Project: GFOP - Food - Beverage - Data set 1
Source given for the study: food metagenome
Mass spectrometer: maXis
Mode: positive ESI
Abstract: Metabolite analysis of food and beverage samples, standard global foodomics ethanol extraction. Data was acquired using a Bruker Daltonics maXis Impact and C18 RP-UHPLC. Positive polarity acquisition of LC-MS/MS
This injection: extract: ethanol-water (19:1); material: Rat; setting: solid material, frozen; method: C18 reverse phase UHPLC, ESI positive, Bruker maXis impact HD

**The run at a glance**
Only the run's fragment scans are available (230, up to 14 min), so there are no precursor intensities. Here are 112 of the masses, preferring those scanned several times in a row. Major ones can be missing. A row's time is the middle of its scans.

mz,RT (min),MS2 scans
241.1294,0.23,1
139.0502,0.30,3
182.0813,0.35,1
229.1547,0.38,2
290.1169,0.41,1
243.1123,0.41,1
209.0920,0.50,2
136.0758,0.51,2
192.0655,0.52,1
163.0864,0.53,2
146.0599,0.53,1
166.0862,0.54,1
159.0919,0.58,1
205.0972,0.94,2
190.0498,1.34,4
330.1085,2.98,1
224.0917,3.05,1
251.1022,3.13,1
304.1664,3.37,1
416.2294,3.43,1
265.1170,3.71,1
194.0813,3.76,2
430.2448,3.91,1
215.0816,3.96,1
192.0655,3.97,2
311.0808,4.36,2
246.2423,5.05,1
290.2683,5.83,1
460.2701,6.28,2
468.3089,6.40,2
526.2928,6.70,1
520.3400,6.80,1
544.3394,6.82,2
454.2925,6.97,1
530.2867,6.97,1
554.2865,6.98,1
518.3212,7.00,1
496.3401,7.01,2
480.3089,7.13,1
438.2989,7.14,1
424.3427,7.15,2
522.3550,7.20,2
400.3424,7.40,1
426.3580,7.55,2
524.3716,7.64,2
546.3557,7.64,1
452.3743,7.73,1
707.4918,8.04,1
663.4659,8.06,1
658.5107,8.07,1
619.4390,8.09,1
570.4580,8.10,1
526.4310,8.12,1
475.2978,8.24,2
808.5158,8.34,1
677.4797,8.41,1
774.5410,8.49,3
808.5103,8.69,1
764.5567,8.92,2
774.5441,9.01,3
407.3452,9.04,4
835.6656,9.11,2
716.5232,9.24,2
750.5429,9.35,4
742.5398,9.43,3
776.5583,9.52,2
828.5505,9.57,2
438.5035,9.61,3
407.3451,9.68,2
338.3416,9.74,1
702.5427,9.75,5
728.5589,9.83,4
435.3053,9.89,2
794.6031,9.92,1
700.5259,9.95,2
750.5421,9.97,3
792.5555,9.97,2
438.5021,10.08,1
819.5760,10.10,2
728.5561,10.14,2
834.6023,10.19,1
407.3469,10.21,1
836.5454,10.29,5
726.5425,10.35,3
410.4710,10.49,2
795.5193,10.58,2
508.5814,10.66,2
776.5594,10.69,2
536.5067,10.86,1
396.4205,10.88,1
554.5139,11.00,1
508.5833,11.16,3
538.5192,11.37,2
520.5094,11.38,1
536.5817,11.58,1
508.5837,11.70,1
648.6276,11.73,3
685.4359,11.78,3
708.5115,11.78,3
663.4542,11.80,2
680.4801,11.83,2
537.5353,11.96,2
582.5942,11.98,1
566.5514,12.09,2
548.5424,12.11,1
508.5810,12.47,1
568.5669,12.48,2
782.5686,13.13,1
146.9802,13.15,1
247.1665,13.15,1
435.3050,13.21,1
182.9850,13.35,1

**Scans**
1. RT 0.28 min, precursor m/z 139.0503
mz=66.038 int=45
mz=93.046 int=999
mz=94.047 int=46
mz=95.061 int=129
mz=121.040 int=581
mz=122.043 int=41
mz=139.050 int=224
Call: Putatively Urocanic acid (C6H6N2O2, [M+H]+): O=C(O)C=Cc1c[nH]cn1 No standard was run, so an isomer is possible. Compound class: Azoles.
Annotated peaks: m/z 93.046 C5H5N2+; m/z 95.061 C5H7N2+; m/z 121.040 C6H5N2O+

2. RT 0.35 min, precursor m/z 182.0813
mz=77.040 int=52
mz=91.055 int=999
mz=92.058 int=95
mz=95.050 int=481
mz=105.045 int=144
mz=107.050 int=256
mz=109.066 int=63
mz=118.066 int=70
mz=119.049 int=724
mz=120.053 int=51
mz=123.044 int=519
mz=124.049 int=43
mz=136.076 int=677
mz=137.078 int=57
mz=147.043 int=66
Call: Level 2: Tyrosine | C9H11NO3 | [M+H]+ | NC(Cc1ccc(O)cc1)C(=O)O. Compound class: Organic acids and derivatives / Carboxylic acids and derivatives.
Annotated peaks: m/z 91.055 C7H7+ benzyl/tropylium; m/z 95.050 C6H7O+ from *c1ccc(O)cc1; m/z 107.050 C7H7O+ hydroxybenzyl; m/z 109.066 C7H9O+ from *Cc1ccc(O)cc1; m/z 118.066 C8H8N+; m/z 119.049 C8H7O+; m/z 123.044 C7H7O2+; m/z 136.076 C8H10NO+ tyrosine immonium

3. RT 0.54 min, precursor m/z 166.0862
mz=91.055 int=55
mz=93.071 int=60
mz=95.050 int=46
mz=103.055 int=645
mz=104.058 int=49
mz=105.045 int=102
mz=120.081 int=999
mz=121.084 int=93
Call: C9H11NO2, seen as [M+H]+. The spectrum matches Phenylalanine, NC(Cc1ccccc1)C(=O)O (MSI level 2). (Carboxylic acids and derivatives).
Annotated peaks: m/z 91.055 C7H7+ benzyl/tropylium; m/z 93.071 C7H9+ from *Cc1ccccc1; m/z 95.050 C6H7O+; m/z 103.055 C8H7+; m/z 120.081 C8H10N+ phenylalanine immonium

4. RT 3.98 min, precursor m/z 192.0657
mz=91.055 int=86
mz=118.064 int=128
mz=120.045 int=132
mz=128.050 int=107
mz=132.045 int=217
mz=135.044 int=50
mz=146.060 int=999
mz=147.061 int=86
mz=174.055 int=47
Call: C10H9NO3, [M+H]+: (2-oxo-2,3-dihydro-1H-indol-3-yl)acetic acid or an isomer (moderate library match). O=C(O)CC1C(=O)Nc2ccccc21 The isomer 2-oxo-1,2,3,4-tetrahydroquinoline-4-carboxylic acid (O=C1CC(C(=O)O)c2ccccc2N1) fits about as well. (Organoheterocyclic compounds > Indoles and derivatives).
Annotated peaks: m/z 91.055 C7H7+; m/z 118.064 C8H8N+; m/z 128.050 C9H6N+; m/z 132.045 C8H6NO+; m/z 146.060 C9H8NO+; m/z 174.055 C10H8NO2+

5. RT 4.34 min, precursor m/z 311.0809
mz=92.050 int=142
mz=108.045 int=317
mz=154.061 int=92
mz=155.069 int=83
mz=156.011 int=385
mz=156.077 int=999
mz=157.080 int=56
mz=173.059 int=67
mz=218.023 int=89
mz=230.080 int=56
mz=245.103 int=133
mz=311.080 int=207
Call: [M+H]+ of C12H14N4O4S, probably Sulfadimethoxine, COc1cc(NS(=O)(=O)c2ccc(N)cc2)nc(OC)n1. (p = 0.79). Likely class: Benzene and substituted derivatives.
Possible structures for C12H14N4O4S [M+H]+ (probability): Sulfadimethoxine, COc1cc(NS(=O)(=O)c2ccc(N)cc2)nc(OC)n1 0.79; sulphamoprine, COc1cc(OC)nc(NS(=O)(=O)c2ccc(N)cc2)n1 0.09; Sulfadoxine, COc1ncnc(NS(=O)(=O)c2ccc(N)cc2)c1OC 0.05; other 0.07
Annotated peaks: m/z 92.050 C6H6N+ from *c1ccc(N)cc1; m/z 108.045 C6H6NO+; m/z 154.061 C6H8N3O2+ from *Nc1cc(OC)nc(OC)n1; m/z 156.011 C6H6NO2S+ from *S(=O)(=O)c1ccc(N)cc1; m/z 156.077 C6H10N3O2+ from *Nc1cc(OC)nc(OC)n1; m/z 218.023 C6H8N3O4S+ from *S(=O)(=O)Nc1cc(OC)nc(OC)n1; m/z 311.080 C12H15N4O4S+ precursor

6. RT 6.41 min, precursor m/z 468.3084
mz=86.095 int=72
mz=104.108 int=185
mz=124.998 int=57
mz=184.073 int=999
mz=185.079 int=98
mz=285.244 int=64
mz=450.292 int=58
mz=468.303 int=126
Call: lysophosphatidylcholine; LPC 14:0; C22H46NO7P; [M+H]+.
Annotated peaks: m/z 104.108 C5H14NO+; m/z 184.073 C5H15NO4P+; m/z 285.244 C17H33O3+

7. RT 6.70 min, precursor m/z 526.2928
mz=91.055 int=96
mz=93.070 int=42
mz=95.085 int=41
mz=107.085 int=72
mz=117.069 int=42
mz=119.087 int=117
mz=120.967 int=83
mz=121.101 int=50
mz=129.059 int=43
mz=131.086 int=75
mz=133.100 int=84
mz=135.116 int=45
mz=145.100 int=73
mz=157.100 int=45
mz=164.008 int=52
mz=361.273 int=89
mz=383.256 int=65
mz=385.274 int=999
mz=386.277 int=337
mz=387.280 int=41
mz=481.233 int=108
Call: [M+H]+ of LPE 22:6, C27H44NO7P (rule-based lipid annotation).
Annotated peaks: m/z 91.055 C7H7+; m/z 93.070 C7H9+; m/z 107.085 C8H11+; m/z 119.087 C9H11+; m/z 121.101 C9H13+; m/z 131.086 C10H11+; m/z 135.116 C10H15+; m/z 361.273 C23H37O3+; m/z 383.256 C18H40O6P+; m/z 385.274 C25H37O3+

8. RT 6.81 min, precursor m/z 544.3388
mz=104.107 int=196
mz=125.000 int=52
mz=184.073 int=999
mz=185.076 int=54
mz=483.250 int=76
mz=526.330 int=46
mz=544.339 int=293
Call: LPC 20:4, C28H50NO7P, [M+H]+; lysophosphatidylcholine by its class-specific fragments. The chain is known only by its carbons and double bonds.
Annotated peaks: m/z 104.107 C5H14NO+; m/z 125.000 C2H6O4P+; m/z 184.073 C5H15NO4P+; m/z 526.330 C28H49NO6P+; m/z 544.339 C28H51NO7P+ precursor

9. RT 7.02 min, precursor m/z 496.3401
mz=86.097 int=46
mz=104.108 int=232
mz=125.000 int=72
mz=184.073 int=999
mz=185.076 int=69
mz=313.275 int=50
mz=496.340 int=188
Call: lysophosphatidylcholine; LPC 16:0; C24H50NO7P; [M+H]+.
Annotated peaks: m/z 86.097 C5H12N+; m/z 104.108 C5H14NO+; m/z 125.000 C2H6O4P+; m/z 184.073 C5H15NO4P+; m/z 313.275 C19H37O3+; m/z 496.340 C24H51NO7P+ precursor

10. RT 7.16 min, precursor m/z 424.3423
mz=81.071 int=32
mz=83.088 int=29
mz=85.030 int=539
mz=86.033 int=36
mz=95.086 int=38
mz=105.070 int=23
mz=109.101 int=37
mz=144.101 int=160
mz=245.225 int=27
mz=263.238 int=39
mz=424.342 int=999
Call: Lipid: CAR 18:2 (C25H45NO4, [M+H]+). The chain is known only by its carbons and double bonds.
Annotated peaks: m/z 81.071 C6H9+; m/z 95.086 C7H11+; m/z 105.070 C8H9+; m/z 109.101 C8H13+; m/z 263.238 C18H31O+; m/z 424.342 C25H46NO4+ precursor

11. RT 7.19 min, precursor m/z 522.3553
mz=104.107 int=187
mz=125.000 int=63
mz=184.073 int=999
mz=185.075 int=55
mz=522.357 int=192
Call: Level 3: LPC 18:1 | C26H52NO7P | [M+H]+. Double-bond position and branching are not determined.
Annotated peaks: m/z 104.107 C5H14NO+; m/z 125.000 C2H6O4P+; m/z 184.073 C5H15NO4P+; m/z 522.357 C26H53NO7P+ precursor

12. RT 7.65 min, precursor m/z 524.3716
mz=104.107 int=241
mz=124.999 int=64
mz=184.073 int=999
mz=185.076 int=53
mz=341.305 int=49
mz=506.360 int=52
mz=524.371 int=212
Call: Fragments are those of a lysophosphatidylcholine. Mass fits LPC 18:0, C26H54NO7P, as [M+H]+. Branching and the place of the chain on the backbone are not determined.
Annotated peaks: m/z 104.107 C5H14NO+; m/z 124.999 C2H6O4P+; m/z 184.073 C5H15NO4P+; m/z 341.305 C21H41O3+; m/z 506.360 C26H53NO6P+; m/z 524.371 C26H55NO7P+ precursor

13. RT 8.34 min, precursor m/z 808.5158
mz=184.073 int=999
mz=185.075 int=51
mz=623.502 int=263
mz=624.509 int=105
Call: Lipid PS 38:6 (C44H74NO10P, [M+H]+); chains and positions are not fixed. (p = 0.93).
Annotated peaks: m/z 184.073 C5H15NO4P+

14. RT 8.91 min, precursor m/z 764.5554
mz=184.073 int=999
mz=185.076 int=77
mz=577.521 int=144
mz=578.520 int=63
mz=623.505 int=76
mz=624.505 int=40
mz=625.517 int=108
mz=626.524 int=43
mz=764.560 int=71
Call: [M+H]+ of PC O-36:6, C44H78NO7P (rule-based lipid annotation).
Annotated peaks: m/z 184.073 C5H15NO4P+; m/z 577.521 C37H69O4+; m/z 623.505 C41H67O4+; m/z 625.517 C34H74O7P+; m/z 764.560 C44H79NO7P+ precursor

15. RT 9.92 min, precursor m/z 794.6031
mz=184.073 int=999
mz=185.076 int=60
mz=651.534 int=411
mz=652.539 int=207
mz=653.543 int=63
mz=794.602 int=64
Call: [M+H]+ of PC O-38:5, C46H84NO7P (rule-based lipid annotation).
Annotated peaks: m/z 184.073 C5H15NO4P+; m/z 794.602 C46H85NO7P+ precursor

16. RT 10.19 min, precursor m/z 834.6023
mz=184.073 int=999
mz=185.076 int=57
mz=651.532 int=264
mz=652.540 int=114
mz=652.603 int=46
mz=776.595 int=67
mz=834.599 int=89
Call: Fragments are those of a phosphatidylcholine. Mass fits PC 40:6, C48H84NO8P, as [M+H]+. Only the total of carbons and double bonds is known.
Annotated peaks: m/z 184.073 C5H15NO4P+; m/z 651.532 C36H76O7P+; m/z 652.603 C44H78NO2+; m/z 776.595 C46H83NO6P+; m/z 834.599 C48H85NO8P+ precursor

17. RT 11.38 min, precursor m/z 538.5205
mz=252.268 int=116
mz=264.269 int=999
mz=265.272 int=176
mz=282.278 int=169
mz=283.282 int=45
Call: Level 3: Cer 18:1;O2/16:0 | C34H67NO3 | [M+H]+. Double-bond positions are not determined.
Annotated peaks: m/z 264.269 C18H34N+

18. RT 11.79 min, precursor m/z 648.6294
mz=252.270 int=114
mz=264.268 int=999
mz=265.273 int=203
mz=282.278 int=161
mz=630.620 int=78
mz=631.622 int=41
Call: ceramide; Cer 18:1;O2/24:1; C42H81NO3; [M+H]+. Double-bond positions are not determined.
Annotated peaks: m/z 252.270 C17H34N+; m/z 264.268 C18H34N+; m/z 630.620 C42H80NO2+

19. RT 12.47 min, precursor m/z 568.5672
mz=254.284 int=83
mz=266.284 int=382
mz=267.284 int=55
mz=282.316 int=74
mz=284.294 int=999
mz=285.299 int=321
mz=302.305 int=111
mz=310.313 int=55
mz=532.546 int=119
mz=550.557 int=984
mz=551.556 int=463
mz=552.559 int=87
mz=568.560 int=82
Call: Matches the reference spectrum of Cer 36:0;O2: C36H73NO3, ion [M+H]+. Belongs to ceramide.
Annotated peaks: m/z 266.284 C18H36N+; m/z 302.305 C18H40NO2+; m/z 532.546 C36H70NO+; m/z 550.557 C36H72NO2+

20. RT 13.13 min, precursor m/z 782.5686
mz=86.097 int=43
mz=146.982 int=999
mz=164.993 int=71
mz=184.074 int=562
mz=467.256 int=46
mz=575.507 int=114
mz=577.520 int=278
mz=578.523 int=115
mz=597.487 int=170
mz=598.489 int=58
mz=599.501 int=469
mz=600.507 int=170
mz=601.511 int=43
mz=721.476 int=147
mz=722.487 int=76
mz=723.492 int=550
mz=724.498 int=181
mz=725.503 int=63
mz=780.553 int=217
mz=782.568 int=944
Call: Probably PC 34:1, C42H82NO8P, as [M+Na]+. (p = 0.86).
Annotated peaks: m/z 86.097 C5H12N+; m/z 146.982 C2H5NaO4P+; m/z 164.993 C2H7NaO5P+; m/z 467.256 C23H41NaO6P+; m/z 599.501 C37H68NaO4+; m/z 782.568 C42H82NNaO8P+ precursor

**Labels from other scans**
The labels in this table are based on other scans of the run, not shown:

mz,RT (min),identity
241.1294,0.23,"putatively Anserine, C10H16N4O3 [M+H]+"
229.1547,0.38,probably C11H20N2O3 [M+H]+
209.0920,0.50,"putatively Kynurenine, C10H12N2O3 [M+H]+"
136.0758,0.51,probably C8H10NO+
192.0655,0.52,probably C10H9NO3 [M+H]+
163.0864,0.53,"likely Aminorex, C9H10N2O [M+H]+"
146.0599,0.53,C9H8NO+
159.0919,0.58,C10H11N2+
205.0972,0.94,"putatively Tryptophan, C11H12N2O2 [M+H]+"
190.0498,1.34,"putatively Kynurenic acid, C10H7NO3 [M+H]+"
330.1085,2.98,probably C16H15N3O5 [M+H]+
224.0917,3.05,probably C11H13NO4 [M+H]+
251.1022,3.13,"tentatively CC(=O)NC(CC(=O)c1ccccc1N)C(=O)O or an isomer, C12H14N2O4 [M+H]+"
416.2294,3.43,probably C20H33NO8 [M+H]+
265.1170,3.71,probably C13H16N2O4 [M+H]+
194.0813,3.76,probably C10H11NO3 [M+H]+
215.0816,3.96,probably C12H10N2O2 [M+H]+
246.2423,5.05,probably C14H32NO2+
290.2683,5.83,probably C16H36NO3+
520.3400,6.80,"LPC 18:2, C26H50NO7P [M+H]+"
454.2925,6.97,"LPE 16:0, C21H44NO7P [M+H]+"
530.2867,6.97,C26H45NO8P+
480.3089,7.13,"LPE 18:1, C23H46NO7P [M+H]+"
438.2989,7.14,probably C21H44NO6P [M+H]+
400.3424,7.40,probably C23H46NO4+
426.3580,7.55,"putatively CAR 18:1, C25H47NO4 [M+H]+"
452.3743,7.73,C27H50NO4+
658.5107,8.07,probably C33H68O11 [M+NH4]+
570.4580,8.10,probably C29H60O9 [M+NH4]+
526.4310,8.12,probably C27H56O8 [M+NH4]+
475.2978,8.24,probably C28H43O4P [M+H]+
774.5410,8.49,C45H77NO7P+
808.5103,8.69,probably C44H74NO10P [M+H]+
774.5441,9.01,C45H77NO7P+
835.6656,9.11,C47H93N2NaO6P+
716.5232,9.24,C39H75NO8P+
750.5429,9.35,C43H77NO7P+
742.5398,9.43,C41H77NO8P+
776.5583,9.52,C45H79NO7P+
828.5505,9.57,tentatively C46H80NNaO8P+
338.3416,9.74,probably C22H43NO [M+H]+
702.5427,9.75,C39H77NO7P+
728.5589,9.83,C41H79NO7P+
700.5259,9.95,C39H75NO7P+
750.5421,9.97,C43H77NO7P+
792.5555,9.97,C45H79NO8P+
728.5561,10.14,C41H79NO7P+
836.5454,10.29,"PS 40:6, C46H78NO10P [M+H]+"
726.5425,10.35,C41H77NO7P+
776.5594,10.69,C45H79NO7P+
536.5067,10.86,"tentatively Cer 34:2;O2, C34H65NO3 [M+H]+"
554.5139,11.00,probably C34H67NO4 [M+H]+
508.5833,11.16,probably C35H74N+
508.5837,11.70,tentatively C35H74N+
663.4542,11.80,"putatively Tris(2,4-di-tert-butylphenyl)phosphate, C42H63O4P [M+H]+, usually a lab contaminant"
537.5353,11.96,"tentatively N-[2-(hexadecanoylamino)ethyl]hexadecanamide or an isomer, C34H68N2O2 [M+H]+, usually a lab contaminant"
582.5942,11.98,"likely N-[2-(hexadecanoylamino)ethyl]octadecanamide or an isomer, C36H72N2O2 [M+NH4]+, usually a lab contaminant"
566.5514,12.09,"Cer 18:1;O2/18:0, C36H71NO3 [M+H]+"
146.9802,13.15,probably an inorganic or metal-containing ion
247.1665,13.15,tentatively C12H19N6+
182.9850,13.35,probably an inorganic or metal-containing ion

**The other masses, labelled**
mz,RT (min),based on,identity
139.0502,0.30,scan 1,"putatively Urocanic acid, C6H6N2O2 [M+H]+"
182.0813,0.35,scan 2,"putatively Tyrosine, C9H11NO3 [M+H]+"
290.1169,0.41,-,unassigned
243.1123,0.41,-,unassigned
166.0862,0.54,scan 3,"putatively Phenylalanine, C9H11NO2 [M+H]+"
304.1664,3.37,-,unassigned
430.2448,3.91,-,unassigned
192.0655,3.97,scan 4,"tentatively (2-oxo-2,3-dihydro-1H-indol-3-yl)acetic acid or an isomer, C10H9NO3 [M+H]+"
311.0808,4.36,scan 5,"likely Sulfadimethoxine, C12H14N4O4S [M+H]+, often an added standard"
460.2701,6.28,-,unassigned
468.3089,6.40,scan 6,"LPC 14:0, C22H46NO7P [M+H]+"
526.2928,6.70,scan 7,"LPE 22:6, C27H44NO7P [M+H]+"
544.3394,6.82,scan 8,"LPC 20:4, C28H50NO7P [M+H]+"
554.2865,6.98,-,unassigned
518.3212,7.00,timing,probably [M+Na]+ of the molecule that gives 496.3401 (LPC 16:0)
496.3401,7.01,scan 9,"LPC 16:0, C24H50NO7P [M+H]+"
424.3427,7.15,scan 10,"CAR 18:2, C25H45NO4 [M+H]+"
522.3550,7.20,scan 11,"LPC 18:1, C26H52NO7P [M+H]+"
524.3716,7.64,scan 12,"LPC 18:0, C26H54NO7P [M+H]+"
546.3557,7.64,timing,probably [M+Na]+ of the molecule that gives 524.3716 (LPC 18:0)
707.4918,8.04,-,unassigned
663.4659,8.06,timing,probably [M+Na]+ of the molecule that gives 658.5107 (C33H68O11)
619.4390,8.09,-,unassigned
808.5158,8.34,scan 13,"PS 38:6, C44H74NO10P [M+H]+"
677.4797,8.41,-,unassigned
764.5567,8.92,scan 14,"PC O-36:6, C44H78NO7P [M+H]+"
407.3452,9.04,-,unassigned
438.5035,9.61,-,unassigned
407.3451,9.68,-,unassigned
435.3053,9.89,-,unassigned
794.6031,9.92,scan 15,"PC O-38:5, C46H84NO7P [M+H]+"
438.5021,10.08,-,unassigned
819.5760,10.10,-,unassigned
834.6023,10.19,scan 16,"PC 40:6, C48H84NO8P [M+H]+"
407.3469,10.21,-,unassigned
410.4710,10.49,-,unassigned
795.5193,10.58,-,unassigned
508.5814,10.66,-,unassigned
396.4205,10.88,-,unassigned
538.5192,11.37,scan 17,"Cer 18:1;O2/16:0, C34H67NO3 [M+H]+"
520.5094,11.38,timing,probably [M+H-H2O]+ of the molecule that gives 538.5192 (Cer 18:1;O2/16:0)
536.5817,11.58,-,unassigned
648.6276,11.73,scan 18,"Cer 18:1;O2/24:1, C42H81NO3 [M+H]+"
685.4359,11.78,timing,"probably [M+Na]+ of the molecule that gives 663.4542 (putatively Tris(2,4-di-tert-butylphenyl)phosphate), usually a lab contaminant"
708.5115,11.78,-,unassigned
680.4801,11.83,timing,"probably [M+NH4]+ of the molecule that gives 663.4542 (putatively Tris(2,4-di-tert-butylphenyl)phosphate), usually a lab contaminant"
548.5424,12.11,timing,probably [M+H-H2O]+ of the molecule that gives 566.5514 (Cer 18:1;O2/18:0)
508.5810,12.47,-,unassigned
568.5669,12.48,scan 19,"putatively Cer 36:0;O2, C36H73NO3 [M+H]+"
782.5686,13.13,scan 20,"likely PC 34:1, C42H82NO8P [M+Na]+"
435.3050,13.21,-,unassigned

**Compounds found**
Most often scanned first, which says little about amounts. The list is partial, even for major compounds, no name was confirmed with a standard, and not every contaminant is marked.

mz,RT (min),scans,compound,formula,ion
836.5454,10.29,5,PS 40:6,C46H78NO10P,[M+H]+
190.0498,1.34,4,putatively Kynurenic acid,C10H7NO3,[M+H]+
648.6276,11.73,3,Cer 18:1;O2/24:1,C42H81NO3,[M+H]+
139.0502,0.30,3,putatively Urocanic acid,C6H6N2O2,[M+H]+
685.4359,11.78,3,"putatively Tris(2,4-di-tert-butylphenyl)phosphate, usually a lab contaminant",C42H63O4P,probably [M+Na]+
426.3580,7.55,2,putatively CAR 18:1,C25H47NO4,[M+H]+
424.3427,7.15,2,CAR 18:2,C25H45NO4,[M+H]+
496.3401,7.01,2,LPC 16:0,C24H50NO7P,[M+H]+
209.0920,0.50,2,putatively Kynurenine,C10H12N2O3,[M+H]+
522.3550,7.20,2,LPC 18:1,C26H52NO7P,[M+H]+
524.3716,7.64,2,LPC 18:0,C26H54NO7P,[M+H]+
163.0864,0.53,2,likely Aminorex,C9H10N2O,[M+H]+
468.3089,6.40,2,LPC 14:0,C22H46NO7P,[M+H]+
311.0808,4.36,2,"likely Sulfadimethoxine, often an added standard",C12H14N4O4S,[M+H]+
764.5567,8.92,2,PC O-36:6,C44H78NO7P,[M+H]+
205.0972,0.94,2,putatively Tryptophan,C11H12N2O2,[M+H]+
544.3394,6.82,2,LPC 20:4,C28H50NO7P,[M+H]+
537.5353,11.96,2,"tentatively N-[2-(hexadecanoylamino)ethyl]hexadecanamide or an isomer, usually a lab contaminant",C34H68N2O2,[M+H]+
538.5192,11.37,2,Cer 18:1;O2/16:0,C34H67NO3,[M+H]+
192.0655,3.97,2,"tentatively (2-oxo-2,3-dihydro-1H-indol-3-yl)acetic acid or an isomer",C10H9NO3,[M+H]+
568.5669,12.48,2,putatively Cer 36:0;O2,C36H73NO3,[M+H]+
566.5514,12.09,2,Cer 18:1;O2/18:0,C36H71NO3,[M+H]+
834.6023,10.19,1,PC 40:6,C48H84NO8P,[M+H]+
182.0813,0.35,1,putatively Tyrosine,C9H11NO3,[M+H]+
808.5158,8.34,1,PS 38:6,C44H74NO10P,[M+H]+
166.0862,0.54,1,putatively Phenylalanine,C9H11NO2,[M+H]+
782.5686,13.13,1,likely PC 34:1,C42H82NO8P,[M+Na]+
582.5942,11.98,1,"likely N-[2-(hexadecanoylamino)ethyl]octadecanamide or an isomer, usually a lab contaminant",C36H72N2O2,[M+NH4]+
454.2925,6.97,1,LPE 16:0,C21H44NO7P,[M+H]+
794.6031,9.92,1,PC O-38:5,C46H84NO7P,[M+H]+
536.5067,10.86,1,tentatively Cer 34:2;O2,C34H65NO3,[M+H]+
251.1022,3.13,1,tentatively CC(=O)NC(CC(=O)c1ccccc1N)C(=O)O or an isomer,C12H14N2O4,[M+H]+
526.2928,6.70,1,LPE 22:6,C27H44NO7P,[M+H]+
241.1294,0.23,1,putatively Anserine,C10H16N4O3,[M+H]+
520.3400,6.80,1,LPC 18:2,C26H50NO7P,[M+H]+
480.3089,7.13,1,LPE 18:1,C23H46NO7P,[M+H]+